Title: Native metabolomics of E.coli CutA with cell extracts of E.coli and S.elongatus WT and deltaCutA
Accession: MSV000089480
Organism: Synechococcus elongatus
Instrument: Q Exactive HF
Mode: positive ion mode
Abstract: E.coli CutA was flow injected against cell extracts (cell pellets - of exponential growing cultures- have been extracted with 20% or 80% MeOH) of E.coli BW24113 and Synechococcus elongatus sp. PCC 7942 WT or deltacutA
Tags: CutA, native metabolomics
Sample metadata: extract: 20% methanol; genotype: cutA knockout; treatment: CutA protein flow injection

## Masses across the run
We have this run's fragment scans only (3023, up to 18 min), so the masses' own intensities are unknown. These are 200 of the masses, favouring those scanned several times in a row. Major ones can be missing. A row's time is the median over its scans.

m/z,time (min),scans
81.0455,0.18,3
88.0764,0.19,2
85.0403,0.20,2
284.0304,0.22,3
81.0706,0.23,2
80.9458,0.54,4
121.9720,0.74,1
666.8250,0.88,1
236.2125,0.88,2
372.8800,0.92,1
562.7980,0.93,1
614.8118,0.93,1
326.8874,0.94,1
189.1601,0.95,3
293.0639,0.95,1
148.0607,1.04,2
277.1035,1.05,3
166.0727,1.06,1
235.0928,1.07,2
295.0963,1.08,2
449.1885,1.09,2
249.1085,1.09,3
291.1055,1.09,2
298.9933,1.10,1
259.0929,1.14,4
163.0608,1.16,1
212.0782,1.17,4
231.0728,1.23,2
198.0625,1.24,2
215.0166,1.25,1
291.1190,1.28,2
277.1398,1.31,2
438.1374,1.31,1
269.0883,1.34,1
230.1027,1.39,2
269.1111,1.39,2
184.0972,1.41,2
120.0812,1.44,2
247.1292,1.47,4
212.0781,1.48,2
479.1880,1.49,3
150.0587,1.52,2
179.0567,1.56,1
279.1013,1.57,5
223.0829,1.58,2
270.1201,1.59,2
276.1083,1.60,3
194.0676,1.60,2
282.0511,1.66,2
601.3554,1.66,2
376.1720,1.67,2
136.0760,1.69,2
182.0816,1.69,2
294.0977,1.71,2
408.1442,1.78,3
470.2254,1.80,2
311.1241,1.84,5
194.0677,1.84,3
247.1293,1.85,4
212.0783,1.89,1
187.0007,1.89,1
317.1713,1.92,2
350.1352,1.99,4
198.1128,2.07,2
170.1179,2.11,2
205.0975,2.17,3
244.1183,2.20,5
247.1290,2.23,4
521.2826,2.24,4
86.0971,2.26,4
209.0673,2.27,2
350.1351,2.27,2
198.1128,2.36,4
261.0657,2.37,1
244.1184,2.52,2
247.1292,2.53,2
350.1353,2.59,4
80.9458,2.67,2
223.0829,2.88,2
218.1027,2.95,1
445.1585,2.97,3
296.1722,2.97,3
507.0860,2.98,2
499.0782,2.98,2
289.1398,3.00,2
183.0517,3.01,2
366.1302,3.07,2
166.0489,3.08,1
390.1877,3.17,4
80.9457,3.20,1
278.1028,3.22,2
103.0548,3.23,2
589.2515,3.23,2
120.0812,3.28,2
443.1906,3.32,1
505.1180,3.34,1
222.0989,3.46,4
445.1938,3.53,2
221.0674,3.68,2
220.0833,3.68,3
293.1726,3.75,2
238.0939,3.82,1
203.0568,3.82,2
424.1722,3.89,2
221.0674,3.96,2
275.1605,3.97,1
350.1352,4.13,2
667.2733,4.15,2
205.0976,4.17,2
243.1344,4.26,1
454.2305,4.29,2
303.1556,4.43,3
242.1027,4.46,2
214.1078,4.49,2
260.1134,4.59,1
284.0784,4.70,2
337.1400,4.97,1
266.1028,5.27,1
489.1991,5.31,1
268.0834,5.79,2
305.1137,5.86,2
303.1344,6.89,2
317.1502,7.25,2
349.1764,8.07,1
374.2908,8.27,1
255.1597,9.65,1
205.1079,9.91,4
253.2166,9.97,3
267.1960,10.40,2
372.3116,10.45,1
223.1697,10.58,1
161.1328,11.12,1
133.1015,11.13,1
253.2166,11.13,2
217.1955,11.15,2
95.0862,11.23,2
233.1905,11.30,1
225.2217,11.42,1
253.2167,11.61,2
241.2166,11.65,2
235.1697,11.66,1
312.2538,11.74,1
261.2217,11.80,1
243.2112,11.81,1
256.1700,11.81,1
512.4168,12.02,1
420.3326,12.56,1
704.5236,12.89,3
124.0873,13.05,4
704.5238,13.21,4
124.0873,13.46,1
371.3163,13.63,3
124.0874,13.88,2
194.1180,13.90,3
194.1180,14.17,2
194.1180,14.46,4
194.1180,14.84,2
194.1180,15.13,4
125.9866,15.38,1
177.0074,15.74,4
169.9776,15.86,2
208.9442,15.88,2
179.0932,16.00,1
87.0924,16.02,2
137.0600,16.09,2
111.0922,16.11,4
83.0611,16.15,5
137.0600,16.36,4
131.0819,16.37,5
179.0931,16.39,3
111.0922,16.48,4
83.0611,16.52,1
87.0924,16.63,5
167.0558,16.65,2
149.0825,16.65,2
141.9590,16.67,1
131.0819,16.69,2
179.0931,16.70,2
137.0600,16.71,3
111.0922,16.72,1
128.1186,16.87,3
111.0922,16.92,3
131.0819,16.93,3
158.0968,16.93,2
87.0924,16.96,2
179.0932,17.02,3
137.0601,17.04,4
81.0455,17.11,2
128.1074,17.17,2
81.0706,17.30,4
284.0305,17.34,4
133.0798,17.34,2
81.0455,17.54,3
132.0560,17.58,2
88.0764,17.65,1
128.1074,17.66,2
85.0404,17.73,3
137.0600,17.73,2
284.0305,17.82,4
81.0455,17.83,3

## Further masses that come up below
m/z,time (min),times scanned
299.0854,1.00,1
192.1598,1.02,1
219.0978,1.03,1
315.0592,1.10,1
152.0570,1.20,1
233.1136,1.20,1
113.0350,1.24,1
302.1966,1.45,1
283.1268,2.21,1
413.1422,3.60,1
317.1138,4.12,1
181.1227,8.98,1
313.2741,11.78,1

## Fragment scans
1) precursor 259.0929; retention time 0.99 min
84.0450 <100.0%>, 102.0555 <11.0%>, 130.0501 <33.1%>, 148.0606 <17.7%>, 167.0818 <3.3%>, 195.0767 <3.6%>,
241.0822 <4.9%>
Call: [M+H-H2O]+ of C10H16N2O7; a weak lead is Glu-glu, NC(CCC(=O)O)C(=O)NC(CCC(=O)O)C(=O)O or something close to it. Class: Carboxylic acids and derivatives.
Peaks: m/z 84.0450 C4H6NO+; m/z 102.0555 C4H8NO2+; m/z 130.0501 C5H8NO3+; m/z 148.0606 C5H10NO4+; m/z 241.0822 C10H13N2O5+ loss of H2O

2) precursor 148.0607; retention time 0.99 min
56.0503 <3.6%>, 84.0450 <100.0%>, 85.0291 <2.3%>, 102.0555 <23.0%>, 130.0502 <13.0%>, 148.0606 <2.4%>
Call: [M+H]+, C5H9NO4, NC(CCC(=O)O)C(=O)O, glutamic acid [level 2].
Peaks: m/z 56.0503 C3H6N+ loss of C2H4O4; m/z 84.0450 C4H6NO+ loss of CH2O2 + H2O; m/z 85.0291 C4H5O2+ loss of CH5NO2; m/z 102.0555 C4H8NO2+ loss of CH2O2; m/z 130.0502 C5H8NO3+ loss of H2O; m/z 148.0606 C5H10NO4+ precursor

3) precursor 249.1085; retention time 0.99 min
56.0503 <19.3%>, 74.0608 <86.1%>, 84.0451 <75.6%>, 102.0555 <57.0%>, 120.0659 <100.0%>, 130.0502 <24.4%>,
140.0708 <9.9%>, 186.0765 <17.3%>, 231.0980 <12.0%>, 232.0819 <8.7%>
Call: [M+H]+ of C9H16N2O6, probably gamma-glutamylthreonine, CC(O)C(NC(=O)CCC(N)C(=O)O)C(=O)O.
Possible structures for C9H16N2O6 [M+H]+ (probability): gamma-glutamylthreonine, CC(O)C(NC(=O)CCC(N)C(=O)O)C(=O)O, p=77%; something else, p=23%
Peaks: m/z 56.0503 C3H6N+; m/z 74.0608 C3H8NO+; m/z 84.0451 C4H6NO+; m/z 102.0555 C4H8NO2+; m/z 120.0659 C4H10NO3+; m/z 130.0502 C5H8NO3+; m/z 140.0708 C7H10NO2+; m/z 186.0765 C8H12NO4+ loss of CH5NO2; m/z 231.0980 C9H15N2O5+ loss of H2O; m/z 232.0819 C9H14NO6+ loss of NH3

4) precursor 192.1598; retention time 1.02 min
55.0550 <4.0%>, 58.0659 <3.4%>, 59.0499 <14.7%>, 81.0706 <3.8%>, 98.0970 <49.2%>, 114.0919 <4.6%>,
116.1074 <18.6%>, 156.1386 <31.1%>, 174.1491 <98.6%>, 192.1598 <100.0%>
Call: Putatively Triisopropanolamine (C9H21NO3, [M+H]+): CC(O)CN(CC(C)O)CC(C)O.
Peaks: m/z 59.0499 C3H7O+; m/z 81.0706 C6H9+; m/z 98.0970 C6H12N+; m/z 114.0919 C6H12NO+; m/z 116.1074 C6H14NO+ loss of C3H8O2; m/z 156.1386 C9H18NO+ loss of 2 H2O; m/z 174.1491 C9H20NO2+ loss of H2O; m/z 192.1598 C9H22NO3+ precursor

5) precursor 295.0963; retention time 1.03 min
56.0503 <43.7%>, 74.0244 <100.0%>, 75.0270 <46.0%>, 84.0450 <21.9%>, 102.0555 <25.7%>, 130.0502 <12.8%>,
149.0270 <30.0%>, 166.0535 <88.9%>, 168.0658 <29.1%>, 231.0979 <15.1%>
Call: Tentatively gamma-Glutamyl-methionine sulfoxide, C[S+]([O-])CCC(NC(=O)CCC(N)C(=O)O)C(=O)O (C10H18N2O6S, [M+H]+).
Possible structures for C10H18N2O6S [M+H]+ (probability): gamma-Glutamyl-methionine sulfoxide, C[S+]([O-])CCC(NC(=O)CCC(N)C(=O)O)C(=O)O, p=55%; C[S+]([O-])CCC(NC(=O)C(N)CCC(=O)O)C(=O)O, p=4%; something else, p=41%
Peaks: m/z 56.0503 C3H6N+; m/z 74.0244 C2H4NO2+; m/z 84.0450 C4H6NO+; m/z 102.0555 C4H8NO2+; m/z 130.0502 C5H8NO3+; m/z 149.0270 C5H9O3S+; m/z 166.0535 C5H12NO3S+; m/z 168.0658 C8H10NO3+; m/z 231.0979 C9H15N2O5+ loss of CH4OS

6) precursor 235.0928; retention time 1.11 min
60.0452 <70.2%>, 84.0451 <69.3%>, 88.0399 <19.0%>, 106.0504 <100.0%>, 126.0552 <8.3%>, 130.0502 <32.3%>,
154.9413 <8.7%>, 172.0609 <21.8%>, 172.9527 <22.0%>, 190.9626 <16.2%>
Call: [M+H]+ of C8H14N2O6, probably NC(CCC(=O)NC(CO)C(=O)O)C(=O)O.
Possible structures for C8H14N2O6 [M+H]+ (probability): NC(CCC(=O)NC(CO)C(=O)O)C(=O)O, p=75%; something else, p=25%
Peaks: m/z 60.0452 C2H6NO+; m/z 84.0451 C4H6NO+; m/z 88.0399 C3H6NO2+; m/z 106.0504 C3H8NO3+; m/z 126.0552 C6H8NO2+; m/z 130.0502 C5H8NO3+; m/z 172.0609 C7H10NO4+ loss of CH5NO2

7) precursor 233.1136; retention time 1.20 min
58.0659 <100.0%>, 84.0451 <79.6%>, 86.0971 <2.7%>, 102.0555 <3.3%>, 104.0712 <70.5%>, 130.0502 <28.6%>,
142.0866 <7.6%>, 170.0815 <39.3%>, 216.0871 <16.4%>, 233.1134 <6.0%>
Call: [M+H]+ of C9H16N2O5, probably gamma-Glutamyl-2-aminobutyric acid, CCC(NC(=O)CCC(N)C(=O)O)C(=O)O.
Possible structures for C9H16N2O5 [M+H]+ (probability): gamma-Glutamyl-2-aminobutyric acid, CCC(NC(=O)CCC(N)C(=O)O)C(=O)O, p=83%; something else, p=17%
Peaks: m/z 58.0659 C3H8N+; m/z 84.0451 C4H6NO+; m/z 104.0712 C4H10NO2+; m/z 130.0502 C5H8NO3+; m/z 142.0866 C7H12NO2+ loss of C2H5NO3; m/z 170.0815 C8H12NO3+ loss of CH5NO2; m/z 216.0871 C9H14NO5+ loss of NH3; m/z 233.1134 C9H17N2O5+ precursor

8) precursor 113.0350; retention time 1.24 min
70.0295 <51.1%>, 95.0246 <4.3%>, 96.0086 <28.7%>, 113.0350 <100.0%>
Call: Likely Uracil, O=c1cc[nH]c(=O)[nH]1 or a close isomer (C4H4N2O2, [M+H]+). Class: Diazines.
Possible structures for C4H4N2O2 [M+H]+ (probability): Uracil, O=c1cc[nH]c(=O)[nH]1, p=40%; something else, p=60%
Peaks: m/z 70.0295 C3H4NO+ loss of HNCO; m/z 95.0246 C4H3N2O+ loss of H2O; m/z 96.0086 C4H2NO2+ loss of NH3; m/z 113.0350 C4H5N2O2+ precursor

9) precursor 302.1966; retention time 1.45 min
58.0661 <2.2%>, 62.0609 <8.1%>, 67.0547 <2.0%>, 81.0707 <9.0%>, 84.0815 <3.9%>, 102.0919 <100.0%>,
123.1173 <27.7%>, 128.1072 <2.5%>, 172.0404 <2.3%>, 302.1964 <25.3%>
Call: Tentatively CC1(C)CC(OC(=O)CCC(=O)O)CC(C)(C)N1CCO (C15H27NO5, [M+H]+).
Possible structures for C15H27NO5 [M+H]+ (probability): CC1(C)CC(OC(=O)CCC(=O)O)CC(C)(C)N1CCO, p=64%; CC1(C)CC(O)CC(C)(C)N1CCOC(=O)CCC(=O)O, p=5%; CCON1C(C)(C)CC(OC(=O)CCC(=O)O)CC1(C)C, p=4%; CC(O)N1C(C)(C)CC(OC(=O)CCC(=O)O)CC1(C)C, p=3%; something else, p=24%
Peaks: m/z 62.0609 C2H8NO+; m/z 81.0707 C6H9+; m/z 102.0919 C5H12NO+; m/z 123.1173 C9H15+; m/z 302.1964 C15H28NO5+ precursor

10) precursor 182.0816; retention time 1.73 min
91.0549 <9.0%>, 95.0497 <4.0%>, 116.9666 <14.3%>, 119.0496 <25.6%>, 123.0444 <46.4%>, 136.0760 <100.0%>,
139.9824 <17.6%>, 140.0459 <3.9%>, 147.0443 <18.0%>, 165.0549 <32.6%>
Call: Tyrosine, C9H11NO3, [M+H]+, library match (level 2). SMILES NC(Cc1ccc(O)cc1)C(=O)O.
Peaks: m/z 91.0549 C7H7+ loss of C2H5NO3; m/z 95.0497 C6H7O+ loss of C3H5NO2; m/z 119.0496 C8H7O+ loss of CH5NO2; m/z 123.0444 C7H7O2+ loss of C2H5NO; m/z 136.0760 C8H10NO+ loss of CH2O2; m/z 147.0443 C9H7O2+ loss of H2O + NH3; m/z 165.0549 C9H9O3+ loss of NH3

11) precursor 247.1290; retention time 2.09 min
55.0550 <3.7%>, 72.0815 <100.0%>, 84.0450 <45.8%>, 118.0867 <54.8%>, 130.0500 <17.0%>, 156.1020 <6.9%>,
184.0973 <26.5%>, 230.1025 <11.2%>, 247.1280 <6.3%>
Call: [M+H]+ of C10H18N2O5, probably gamma-glutamylvaline, CC(C)C(NC(=O)CCC(N)C(=O)O)C(=O)O.
Possible structures for C10H18N2O5 [M+H]+ (probability): gamma-glutamylvaline, CC(C)C(NC(=O)CCC(N)C(=O)O)C(=O)O, p=71%; 2-amino-5-[[(1S)-1-carboxybutyl]amino]-5-oxopentanoic acid, CCCC(NC(=O)CCC(N)C(=O)O)C(=O)O, p=4%; something else, p=25%
Peaks: m/z 72.0815 C4H10N+ valine immonium; m/z 84.0450 C4H6NO+; m/z 118.0867 C5H12NO2+; m/z 130.0500 C5H8NO3+; m/z 156.1020 C8H14NO2+ loss of C2H5NO3; m/z 184.0973 C9H14NO3+ loss of CH5NO2; m/z 230.1025 C10H16NO5+ loss of NH3; m/z 247.1280 C10H19N2O5+ precursor

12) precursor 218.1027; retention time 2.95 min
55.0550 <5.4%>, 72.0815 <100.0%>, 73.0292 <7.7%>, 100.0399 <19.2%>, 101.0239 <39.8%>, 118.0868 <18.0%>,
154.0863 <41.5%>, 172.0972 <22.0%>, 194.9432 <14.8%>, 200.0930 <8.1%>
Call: [M+H]+ of C9H15NO5, probably 2-(3-carboxypropanoylamino)-3-methylbutanoic acid, CC(C)C(NC(=O)CCC(=O)O)C(=O)O.
Possible structures for C9H15NO5 [M+H]+ (probability): 2-(3-carboxypropanoylamino)-3-methylbutanoic acid, CC(C)C(NC(=O)CCC(=O)O)C(=O)O, p=72%; something else, p=28%
Peaks: m/z 55.0550 C4H7+; m/z 72.0815 C4H10N+ valine immonium; m/z 73.0292 C3H5O2+; m/z 100.0399 C4H6NO2+; m/z 101.0239 C4H5O3+; m/z 118.0868 C5H12NO2+; m/z 154.0863 C8H12NO2+ loss of CH2O2 + H2O; m/z 172.0972 C8H14NO3+ loss of CH2O2; m/z 200.0930 C9H14NO4+ loss of H2O

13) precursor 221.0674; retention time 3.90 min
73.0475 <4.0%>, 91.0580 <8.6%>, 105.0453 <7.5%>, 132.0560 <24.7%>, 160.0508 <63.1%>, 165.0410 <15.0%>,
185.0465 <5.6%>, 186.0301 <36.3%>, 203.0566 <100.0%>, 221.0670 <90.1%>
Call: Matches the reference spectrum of 6-propionylpteridine-2,4(1H,3H)-dione. Formula C9H8N4O3, ion [M+H]+, structure CCC(=O)c1cnc2[nH]c(=O)[nH]c(=O)c2n1. Regioisomers cannot be ruled out by MS2.
Peaks: m/z 105.0453 C6H5N2+; m/z 132.0560 C7H6N3+ loss of C2H3NO3; m/z 160.0508 C8H6N3O+ loss of CH3NO2; m/z 165.0410 C6H5N4O2+ loss of C3H4O; m/z 185.0465 C9H5N4O+ loss of 2 H2O; m/z 203.0566 C9H7N4O2+ loss of H2O; m/z 221.0670 C9H9N4O3+ precursor

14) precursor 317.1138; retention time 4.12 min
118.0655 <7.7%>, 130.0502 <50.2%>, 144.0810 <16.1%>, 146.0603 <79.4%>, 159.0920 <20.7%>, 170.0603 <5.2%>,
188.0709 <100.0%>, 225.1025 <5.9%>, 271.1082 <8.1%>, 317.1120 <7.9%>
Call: Tentatively O=C(O)CCC(NC(Cc1c[nH]c2ccccc12)C(=O)O)C(=O)O (C16H18N2O6, [M+H-H2O]+). Class: Carboxylic acids and derivatives.
Possible structures for C16H18N2O6 [M+H-H2O]+ (probability): O=C(O)CCC(NC(Cc1c[nH]c2ccccc12)C(=O)O)C(=O)O, p=54%; O=C(CCC(O)C(=O)O)NC(Cc1c[nH]c2ccccc12)C(=O)O, p=9%; something else, p=37%
Peaks: m/z 118.0655 C8H8N+; m/z 130.0502 C5H8NO3+; m/z 144.0810 C10H10N+; m/z 146.0603 C9H8NO+; m/z 159.0920 C10H11N2+; m/z 170.0603 C11H8NO+; m/z 188.0709 C11H10NO2+; m/z 225.1025 C14H13N2O+ loss of C2H4O4; m/z 271.1082 C15H15N2O3+ loss of CH2O2; m/z 317.1120 C16H17N2O5+ precursor

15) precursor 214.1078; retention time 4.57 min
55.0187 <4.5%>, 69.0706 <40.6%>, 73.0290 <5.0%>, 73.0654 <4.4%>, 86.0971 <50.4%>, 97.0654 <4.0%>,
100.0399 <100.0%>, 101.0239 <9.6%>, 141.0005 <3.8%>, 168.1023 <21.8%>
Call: Likely 2-(3-carboxypropanoylamino)-3-methylpentanoic acid, CCC(C)C(NC(=O)CCC(=O)O)C(=O)O or a close isomer (C10H17NO5, [M+H-H2O]+).
Peaks: m/z 55.0187 C3H3O+; m/z 69.0706 C5H9+; m/z 73.0290 C3H5O2+; m/z 73.0654 C4H9O+; m/z 86.0971 C5H12N+; m/z 100.0399 C4H6NO2+; m/z 101.0239 C4H5O3+; m/z 168.1023 C9H14NO2+ loss of CH2O2

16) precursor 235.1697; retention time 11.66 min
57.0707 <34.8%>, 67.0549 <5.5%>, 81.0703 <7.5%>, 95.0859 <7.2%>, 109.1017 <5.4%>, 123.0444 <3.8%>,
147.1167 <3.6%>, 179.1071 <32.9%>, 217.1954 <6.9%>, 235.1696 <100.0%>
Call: [M+H]+ of C15H22O2, probably 3,5-Ditert-butyl-4-hydroxybenzaldehyde, CC(C)(C)c1cc(C=O)cc(C(C)(C)C)c1O.
Possible structures for C15H22O2 [M+H]+ (probability): 3,5-Ditert-butyl-4-hydroxybenzaldehyde, CC(C)(C)c1cc(C=O)cc(C(C)(C)C)c1O, p=83%; 3,5-Di-tert-butylsalicylaldehyde, CC(C)(C)c1cc(C=O)c(O)c(C(C)(C)C)c1, p=6%; something else, p=11%
Peaks: m/z 57.0707 C4H9+; m/z 67.0549 C5H7+; m/z 81.0703 C6H9+; m/z 95.0859 C7H11+; m/z 109.1017 C8H13+; m/z 123.0444 C7H7O2+; m/z 147.1167 C11H15+ loss of C4H8O2; m/z 179.1071 C11H15O2+ loss of C4H8; m/z 235.1696 C15H23O2+ precursor

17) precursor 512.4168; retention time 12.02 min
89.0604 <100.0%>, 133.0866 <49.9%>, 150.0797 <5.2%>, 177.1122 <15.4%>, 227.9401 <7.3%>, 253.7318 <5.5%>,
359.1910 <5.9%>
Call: [M+NH4]+ of C26H54O8; a weak lead is Dodecylheptaglycol, CCCCCCCCCCCCOCCOCCOCCOCCOCCOCCOCCO or something close to it.
Peaks: m/z 89.0604 C4H9O2+; m/z 133.0866 C6H13O3+; m/z 177.1122 C8H17O4+

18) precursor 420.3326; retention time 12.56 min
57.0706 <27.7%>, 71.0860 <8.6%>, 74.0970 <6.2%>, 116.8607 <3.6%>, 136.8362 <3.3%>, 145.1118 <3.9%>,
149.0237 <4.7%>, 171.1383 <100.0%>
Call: Tentatively Triethylene glycol bis(2-ethylhexanoate), CCCCC(CC)C(=O)OCCOCCOCCOC(=O)C(CC)CCCC (C22H42O6, [M+NH4]+).
Possible structures for C22H42O6 [M+NH4]+ (probability): Triethylene glycol bis(2-ethylhexanoate), CCCCC(CC)C(=O)OCCOCCOCCOC(=O)C(CC)CCCC, p=60%; something else, p=40%
Peaks: m/z 57.0706 C4H9+; m/z 71.0860 C5H11+; m/z 171.1383 C10H19O2+

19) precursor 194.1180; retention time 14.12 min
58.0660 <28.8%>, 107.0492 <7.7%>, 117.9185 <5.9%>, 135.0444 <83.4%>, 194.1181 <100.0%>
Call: Tentatively (4-carboxyphenyl)methyl-trimethylazanium, C[N+](C)(C)Cc1ccc(C(=O)O)cc1 (C11H16NO2, [M]+).
Possible structures for C11H16NO2 [M]+ (probability): (4-carboxyphenyl)methyl-trimethylazanium, C[N+](C)(C)Cc1ccc(C(=O)O)cc1, p=58%; (3-carboxyphenyl)methyl-trimethylazanium, C[N+](C)(C)Cc1cccc(C(=O)O)c1, p=6%; something else, p=36%
Peaks: m/z 58.0660 C3H8N+; m/z 107.0492 C7H7O+ loss of C4H9NO; m/z 135.0444 C8H7O2+ loss of C3H9N; m/z 194.1181 C11H16NO2+ precursor

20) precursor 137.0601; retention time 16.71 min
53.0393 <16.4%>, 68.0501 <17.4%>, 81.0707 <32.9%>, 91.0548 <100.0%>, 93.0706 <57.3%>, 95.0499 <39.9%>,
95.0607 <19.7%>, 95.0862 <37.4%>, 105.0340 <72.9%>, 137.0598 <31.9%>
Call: Tentatively Methyl benzoate, COC(=O)c1ccccc1 (C8H8O2, [M+H]+).
Possible structures for C8H8O2 [M+H]+ (probability): Methyl benzoate, COC(=O)c1ccccc1, p=65%; something else, p=35%
Peaks: m/z 53.0393 C4H5+ loss of C4H4O2; m/z 81.0707 C6H9+ loss of C2O2; m/z 91.0548 C7H7+ loss of CH2O2; m/z 93.0706 C7H9+ loss of CO2; m/z 95.0499 C6H7O+ loss of C2H2O; m/z 105.0340 C7H5O+ loss of CH4O; m/z 137.0598 C8H9O2+ precursor

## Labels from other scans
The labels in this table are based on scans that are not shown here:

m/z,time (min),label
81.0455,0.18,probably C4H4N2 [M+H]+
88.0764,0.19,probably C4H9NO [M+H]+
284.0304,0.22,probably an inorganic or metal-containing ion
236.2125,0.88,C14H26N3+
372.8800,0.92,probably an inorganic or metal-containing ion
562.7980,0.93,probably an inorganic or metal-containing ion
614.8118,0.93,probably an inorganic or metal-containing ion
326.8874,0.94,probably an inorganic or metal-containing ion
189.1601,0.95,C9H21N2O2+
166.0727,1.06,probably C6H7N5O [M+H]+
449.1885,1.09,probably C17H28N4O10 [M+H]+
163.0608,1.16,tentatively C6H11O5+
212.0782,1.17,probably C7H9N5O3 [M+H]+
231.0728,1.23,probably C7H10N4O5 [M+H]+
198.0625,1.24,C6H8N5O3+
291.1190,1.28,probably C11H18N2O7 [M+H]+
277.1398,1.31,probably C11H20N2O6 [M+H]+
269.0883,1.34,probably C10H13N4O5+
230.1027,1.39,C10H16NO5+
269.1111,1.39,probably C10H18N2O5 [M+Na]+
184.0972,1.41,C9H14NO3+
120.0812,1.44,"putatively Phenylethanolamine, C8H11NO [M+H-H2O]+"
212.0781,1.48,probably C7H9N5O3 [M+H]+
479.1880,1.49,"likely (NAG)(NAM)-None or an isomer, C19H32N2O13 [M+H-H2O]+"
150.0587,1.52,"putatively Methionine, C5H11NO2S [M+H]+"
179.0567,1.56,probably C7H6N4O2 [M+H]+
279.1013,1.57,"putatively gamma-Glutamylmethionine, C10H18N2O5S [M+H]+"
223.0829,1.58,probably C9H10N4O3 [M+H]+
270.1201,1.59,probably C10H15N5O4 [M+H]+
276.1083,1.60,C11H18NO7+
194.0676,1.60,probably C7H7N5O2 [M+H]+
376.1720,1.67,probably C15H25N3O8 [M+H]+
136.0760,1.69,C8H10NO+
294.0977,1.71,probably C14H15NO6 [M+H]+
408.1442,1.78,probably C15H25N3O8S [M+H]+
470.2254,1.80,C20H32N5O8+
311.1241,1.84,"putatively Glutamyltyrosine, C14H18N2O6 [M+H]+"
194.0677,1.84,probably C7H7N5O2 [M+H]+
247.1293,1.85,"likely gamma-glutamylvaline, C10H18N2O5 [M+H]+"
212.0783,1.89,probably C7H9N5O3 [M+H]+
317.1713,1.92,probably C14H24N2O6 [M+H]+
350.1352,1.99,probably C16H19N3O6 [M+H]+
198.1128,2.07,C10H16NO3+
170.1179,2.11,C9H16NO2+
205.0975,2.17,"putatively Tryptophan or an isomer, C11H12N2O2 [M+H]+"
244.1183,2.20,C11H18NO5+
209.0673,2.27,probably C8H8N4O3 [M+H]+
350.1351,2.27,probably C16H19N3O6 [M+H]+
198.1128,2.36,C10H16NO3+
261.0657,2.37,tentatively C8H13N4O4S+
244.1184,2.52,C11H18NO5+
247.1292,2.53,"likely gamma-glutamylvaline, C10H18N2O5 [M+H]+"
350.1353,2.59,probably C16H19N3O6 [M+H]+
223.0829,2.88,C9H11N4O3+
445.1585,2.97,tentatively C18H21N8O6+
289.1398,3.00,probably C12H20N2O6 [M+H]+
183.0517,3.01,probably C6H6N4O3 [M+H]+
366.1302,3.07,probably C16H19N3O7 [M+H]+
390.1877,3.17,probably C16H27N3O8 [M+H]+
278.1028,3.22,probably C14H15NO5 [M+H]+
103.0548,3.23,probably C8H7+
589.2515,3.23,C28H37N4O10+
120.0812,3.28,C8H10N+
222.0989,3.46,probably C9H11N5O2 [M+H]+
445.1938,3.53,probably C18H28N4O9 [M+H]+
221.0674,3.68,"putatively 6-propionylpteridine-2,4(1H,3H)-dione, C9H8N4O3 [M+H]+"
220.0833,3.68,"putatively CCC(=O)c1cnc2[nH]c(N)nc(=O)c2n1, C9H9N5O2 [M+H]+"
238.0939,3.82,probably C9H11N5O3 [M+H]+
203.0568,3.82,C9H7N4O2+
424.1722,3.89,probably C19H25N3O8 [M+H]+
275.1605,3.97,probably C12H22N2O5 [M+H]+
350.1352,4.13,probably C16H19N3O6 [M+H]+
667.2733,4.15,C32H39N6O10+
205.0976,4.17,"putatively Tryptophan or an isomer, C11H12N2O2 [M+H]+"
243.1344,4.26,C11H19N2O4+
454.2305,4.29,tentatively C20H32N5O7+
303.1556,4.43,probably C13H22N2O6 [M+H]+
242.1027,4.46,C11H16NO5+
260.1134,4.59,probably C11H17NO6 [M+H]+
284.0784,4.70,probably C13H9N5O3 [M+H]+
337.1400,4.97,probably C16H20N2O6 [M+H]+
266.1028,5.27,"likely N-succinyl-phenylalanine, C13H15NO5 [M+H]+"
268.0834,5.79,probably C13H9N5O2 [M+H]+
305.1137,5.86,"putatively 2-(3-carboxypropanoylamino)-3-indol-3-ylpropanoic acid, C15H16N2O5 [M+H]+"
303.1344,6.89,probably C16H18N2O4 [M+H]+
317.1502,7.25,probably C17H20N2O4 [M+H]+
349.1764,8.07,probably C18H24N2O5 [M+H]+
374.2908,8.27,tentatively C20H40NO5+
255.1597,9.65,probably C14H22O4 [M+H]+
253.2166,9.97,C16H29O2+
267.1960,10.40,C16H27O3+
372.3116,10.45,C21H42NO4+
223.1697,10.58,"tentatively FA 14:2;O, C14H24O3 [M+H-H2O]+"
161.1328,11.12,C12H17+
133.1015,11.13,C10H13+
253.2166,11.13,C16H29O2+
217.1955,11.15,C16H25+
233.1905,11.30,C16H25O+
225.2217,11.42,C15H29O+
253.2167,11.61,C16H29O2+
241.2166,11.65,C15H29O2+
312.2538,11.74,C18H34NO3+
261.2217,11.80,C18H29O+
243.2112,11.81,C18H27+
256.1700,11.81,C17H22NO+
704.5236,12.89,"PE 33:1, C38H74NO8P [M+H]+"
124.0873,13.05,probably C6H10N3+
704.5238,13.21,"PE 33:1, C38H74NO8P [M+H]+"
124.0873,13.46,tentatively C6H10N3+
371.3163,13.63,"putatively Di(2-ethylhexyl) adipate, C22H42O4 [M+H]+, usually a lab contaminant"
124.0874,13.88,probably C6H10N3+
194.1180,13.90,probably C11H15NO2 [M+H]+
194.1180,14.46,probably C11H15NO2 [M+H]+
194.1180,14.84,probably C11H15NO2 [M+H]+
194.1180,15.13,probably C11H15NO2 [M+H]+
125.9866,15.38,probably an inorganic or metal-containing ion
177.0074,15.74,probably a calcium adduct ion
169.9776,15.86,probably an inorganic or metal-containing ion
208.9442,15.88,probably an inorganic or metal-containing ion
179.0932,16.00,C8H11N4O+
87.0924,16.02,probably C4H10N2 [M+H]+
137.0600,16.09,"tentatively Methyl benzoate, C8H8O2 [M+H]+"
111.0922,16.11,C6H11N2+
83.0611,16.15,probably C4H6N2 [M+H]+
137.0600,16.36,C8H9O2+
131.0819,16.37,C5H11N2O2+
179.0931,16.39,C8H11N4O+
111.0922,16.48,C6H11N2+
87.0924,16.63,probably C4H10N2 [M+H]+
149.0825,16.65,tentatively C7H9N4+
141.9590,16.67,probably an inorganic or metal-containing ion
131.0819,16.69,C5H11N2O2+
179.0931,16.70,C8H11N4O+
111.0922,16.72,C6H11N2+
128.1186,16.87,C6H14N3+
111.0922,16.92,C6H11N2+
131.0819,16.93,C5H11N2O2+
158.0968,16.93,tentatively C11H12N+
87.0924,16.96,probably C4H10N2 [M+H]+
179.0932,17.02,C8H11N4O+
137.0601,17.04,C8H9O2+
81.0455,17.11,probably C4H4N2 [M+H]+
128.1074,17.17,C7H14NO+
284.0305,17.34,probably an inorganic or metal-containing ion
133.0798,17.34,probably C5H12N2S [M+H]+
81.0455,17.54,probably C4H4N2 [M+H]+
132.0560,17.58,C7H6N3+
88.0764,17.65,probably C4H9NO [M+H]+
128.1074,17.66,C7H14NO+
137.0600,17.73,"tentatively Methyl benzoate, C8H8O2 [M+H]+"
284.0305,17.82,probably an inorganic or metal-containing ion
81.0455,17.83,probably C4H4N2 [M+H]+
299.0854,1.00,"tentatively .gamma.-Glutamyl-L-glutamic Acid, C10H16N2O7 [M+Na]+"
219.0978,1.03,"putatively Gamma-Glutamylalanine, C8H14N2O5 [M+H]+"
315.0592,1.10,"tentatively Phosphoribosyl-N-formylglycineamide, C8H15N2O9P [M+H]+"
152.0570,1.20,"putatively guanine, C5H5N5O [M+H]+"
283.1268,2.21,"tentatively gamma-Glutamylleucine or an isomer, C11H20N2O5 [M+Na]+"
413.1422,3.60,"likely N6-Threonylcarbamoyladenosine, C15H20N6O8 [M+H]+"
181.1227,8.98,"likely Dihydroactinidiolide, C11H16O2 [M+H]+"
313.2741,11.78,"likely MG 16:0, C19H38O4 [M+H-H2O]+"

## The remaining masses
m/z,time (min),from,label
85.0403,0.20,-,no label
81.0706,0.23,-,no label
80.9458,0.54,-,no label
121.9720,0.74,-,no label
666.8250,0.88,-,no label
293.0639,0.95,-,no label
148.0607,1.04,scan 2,"putatively glutamic acid, C5H9NO4 [M+H]+"
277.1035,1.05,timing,probably [M+H]+ of the molecule that gives 299.0854 (tentatively .gamma.-Glutamyl-L-glutamic Acid)
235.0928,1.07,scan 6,"likely NC(CCC(=O)NC(CO)C(=O)O)C(=O)O, C8H14N2O6 [M+H]+"
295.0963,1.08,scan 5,"tentatively gamma-Glutamyl-methionine sulfoxide, C10H18N2O6S [M+H]+"
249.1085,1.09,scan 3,"likely gamma-glutamylthreonine, C9H16N2O6 [M+H]+"
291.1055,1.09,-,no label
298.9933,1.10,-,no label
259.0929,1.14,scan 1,"tentatively Glu-glu or an isomer, C10H16N2O7 [M+H-H2O]+"
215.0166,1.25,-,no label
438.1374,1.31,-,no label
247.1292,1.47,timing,probably [M+H]+ of the molecule that gives 269.1111 (C10H18N2O5)
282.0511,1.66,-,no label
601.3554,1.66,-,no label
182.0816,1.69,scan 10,"putatively Tyrosine, C9H11NO3 [M+H]+"
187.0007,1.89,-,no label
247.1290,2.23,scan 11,"likely gamma-glutamylvaline, C10H18N2O5 [M+H]+"
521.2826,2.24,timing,probably [2M+H]+ of the molecule that gives 283.1268 (tentatively gamma-Glutamylleucine or an isomer)
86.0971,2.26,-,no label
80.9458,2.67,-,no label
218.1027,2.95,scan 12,"likely 2-(3-carboxypropanoylamino)-3-methylbutanoic acid, C9H15NO5 [M+H]+"
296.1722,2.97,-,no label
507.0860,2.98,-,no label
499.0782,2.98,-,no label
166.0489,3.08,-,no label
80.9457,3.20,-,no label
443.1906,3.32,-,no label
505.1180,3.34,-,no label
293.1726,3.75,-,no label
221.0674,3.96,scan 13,"putatively 6-propionylpteridine-2,4(1H,3H)-dione, C9H8N4O3 [M+H]+"
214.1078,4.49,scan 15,"likely 2-(3-carboxypropanoylamino)-3-methylpentanoic acid or an isomer, C10H17NO5 [M+H-H2O]+"
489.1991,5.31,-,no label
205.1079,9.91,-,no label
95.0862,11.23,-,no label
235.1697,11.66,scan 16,"likely 3,5-Ditert-butyl-4-hydroxybenzaldehyde, C15H22O2 [M+H]+, usually a lab contaminant"
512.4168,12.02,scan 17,"tentatively Dodecylheptaglycol or an isomer, C26H54O8 [M+NH4]+, usually a lab contaminant"
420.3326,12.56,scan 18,"tentatively Triethylene glycol bis(2-ethylhexanoate), C22H42O6 [M+NH4]+, usually a lab contaminant"
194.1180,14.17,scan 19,"tentatively (4-carboxyphenyl)methyl-trimethylazanium, C11H16NO2 [M]+, usually a lab contaminant"
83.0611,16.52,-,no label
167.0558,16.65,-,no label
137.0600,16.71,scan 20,"tentatively Methyl benzoate, C8H8O2 [M+H]+"
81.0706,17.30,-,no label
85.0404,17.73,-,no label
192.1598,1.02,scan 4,"putatively Triisopropanolamine, C9H21NO3 [M+H]+, usually a lab contaminant"
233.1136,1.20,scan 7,"likely gamma-Glutamyl-2-aminobutyric acid, C9H16N2O5 [M+H]+"
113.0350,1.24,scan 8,"likely Uracil or an isomer, C4H4N2O2 [M+H]+"
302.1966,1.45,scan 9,"tentatively CC1(C)CC(OC(=O)CCC(=O)O)CC(C)(C)N1CCO, C15H27NO5 [M+H]+, usually a lab contaminant"
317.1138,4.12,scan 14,"tentatively O=C(O)CCC(NC(Cc1c[nH]c2ccccc12)C(=O)O)C(=O)O, C16H18N2O6 [M+H-H2O]+"

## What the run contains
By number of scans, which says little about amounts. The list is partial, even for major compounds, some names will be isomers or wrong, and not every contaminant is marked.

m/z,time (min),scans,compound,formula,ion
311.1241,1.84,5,putatively Glutamyltyrosine,C14H18N2O6,[M+H]+
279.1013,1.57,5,putatively gamma-Glutamylmethionine,C10H18N2O5S,[M+H]+
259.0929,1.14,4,tentatively Glu-glu or an isomer,C10H16N2O7,[M+H-H2O]+
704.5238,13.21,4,PE 33:1,C38H74NO8P,[M+H]+
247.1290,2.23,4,likely gamma-glutamylvaline,C10H18N2O5,[M+H]+
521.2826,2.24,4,tentatively gamma-Glutamylleucine or an isomer,C11H20N2O5,probably [2M+H]+
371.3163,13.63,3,"putatively Di(2-ethylhexyl) adipate, usually a lab contaminant",C22H42O4,[M+H]+
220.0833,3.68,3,putatively CCC(=O)c1cnc2[nH]c(N)nc(=O)c2n1,C9H9N5O2,[M+H]+
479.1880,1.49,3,likely (NAG)(NAM)-None or an isomer,C19H32N2O13,[M+H-H2O]+
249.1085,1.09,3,likely gamma-glutamylthreonine,C9H16N2O6,[M+H]+
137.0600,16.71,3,tentatively Methyl benzoate,C8H8O2,[M+H]+
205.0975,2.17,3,putatively Tryptophan or an isomer,C11H12N2O2,[M+H]+
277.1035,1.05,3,tentatively .gamma.-Glutamyl-L-glutamic Acid,C10H16N2O7,probably [M+H]+
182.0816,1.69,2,putatively Tyrosine,C9H11NO3,[M+H]+
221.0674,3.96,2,"putatively 6-propionylpteridine-2,4(1H,3H)-dione",C9H8N4O3,[M+H]+
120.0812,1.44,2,putatively Phenylethanolamine,C8H11NO,[M+H-H2O]+
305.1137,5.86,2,putatively 2-(3-carboxypropanoylamino)-3-indol-3-ylpropanoic acid,C15H16N2O5,[M+H]+
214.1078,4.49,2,likely 2-(3-carboxypropanoylamino)-3-methylpentanoic acid or an isomer,C10H17NO5,[M+H-H2O]+
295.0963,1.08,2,tentatively gamma-Glutamyl-methionine sulfoxide,C10H18N2O6S,[M+H]+
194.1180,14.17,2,"tentatively (4-carboxyphenyl)methyl-trimethylazanium, usually a lab contaminant",C11H16NO2,[M]+
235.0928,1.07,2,likely NC(CCC(=O)NC(CO)C(=O)O)C(=O)O,C8H14N2O6,[M+H]+
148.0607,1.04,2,putatively glutamic acid,C5H9NO4,[M+H]+
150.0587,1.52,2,putatively Methionine,C5H11NO2S,[M+H]+
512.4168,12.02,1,"tentatively Dodecylheptaglycol or an isomer, usually a lab contaminant",C26H54O8,[M+NH4]+
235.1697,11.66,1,"likely 3,5-Ditert-butyl-4-hydroxybenzaldehyde, usually a lab contaminant",C15H22O2,[M+H]+
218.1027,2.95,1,likely 2-(3-carboxypropanoylamino)-3-methylbutanoic acid,C9H15NO5,[M+H]+
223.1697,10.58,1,tentatively FA 14:2;O,C14H24O3,[M+H-H2O]+
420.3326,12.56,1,"tentatively Triethylene glycol bis(2-ethylhexanoate), usually a lab contaminant",C22H42O6,[M+NH4]+
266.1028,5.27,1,likely N-succinyl-phenylalanine,C13H15NO5,[M+H]+
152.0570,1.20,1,putatively guanine,C5H5N5O,[M+H]+
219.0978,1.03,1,putatively Gamma-Glutamylalanine,C8H14N2O5,[M+H]+
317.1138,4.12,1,tentatively O=C(O)CCC(NC(Cc1c[nH]c2ccccc12)C(=O)O)C(=O)O,C16H18N2O6,[M+H-H2O]+
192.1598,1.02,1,"putatively Triisopropanolamine, usually a lab contaminant",C9H21NO3,[M+H]+
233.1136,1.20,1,likely gamma-Glutamyl-2-aminobutyric acid,C9H16N2O5,[M+H]+
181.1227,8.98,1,likely Dihydroactinidiolide,C11H16O2,[M+H]+
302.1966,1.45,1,"tentatively CC1(C)CC(OC(=O)CCC(=O)O)CC(C)(C)N1CCO, usually a lab contaminant",C15H27NO5,[M+H]+
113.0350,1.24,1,likely Uracil or an isomer,C4H4N2O2,[M+H]+
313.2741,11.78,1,likely MG 16:0,C19H38O4,[M+H-H2O]+
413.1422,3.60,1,likely N6-Threonylcarbamoyladenosine,C15H20N6O8,[M+H]+
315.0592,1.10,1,tentatively Phosphoribosyl-N-formylglycineamide,C8H15N2O9P,[M+H]+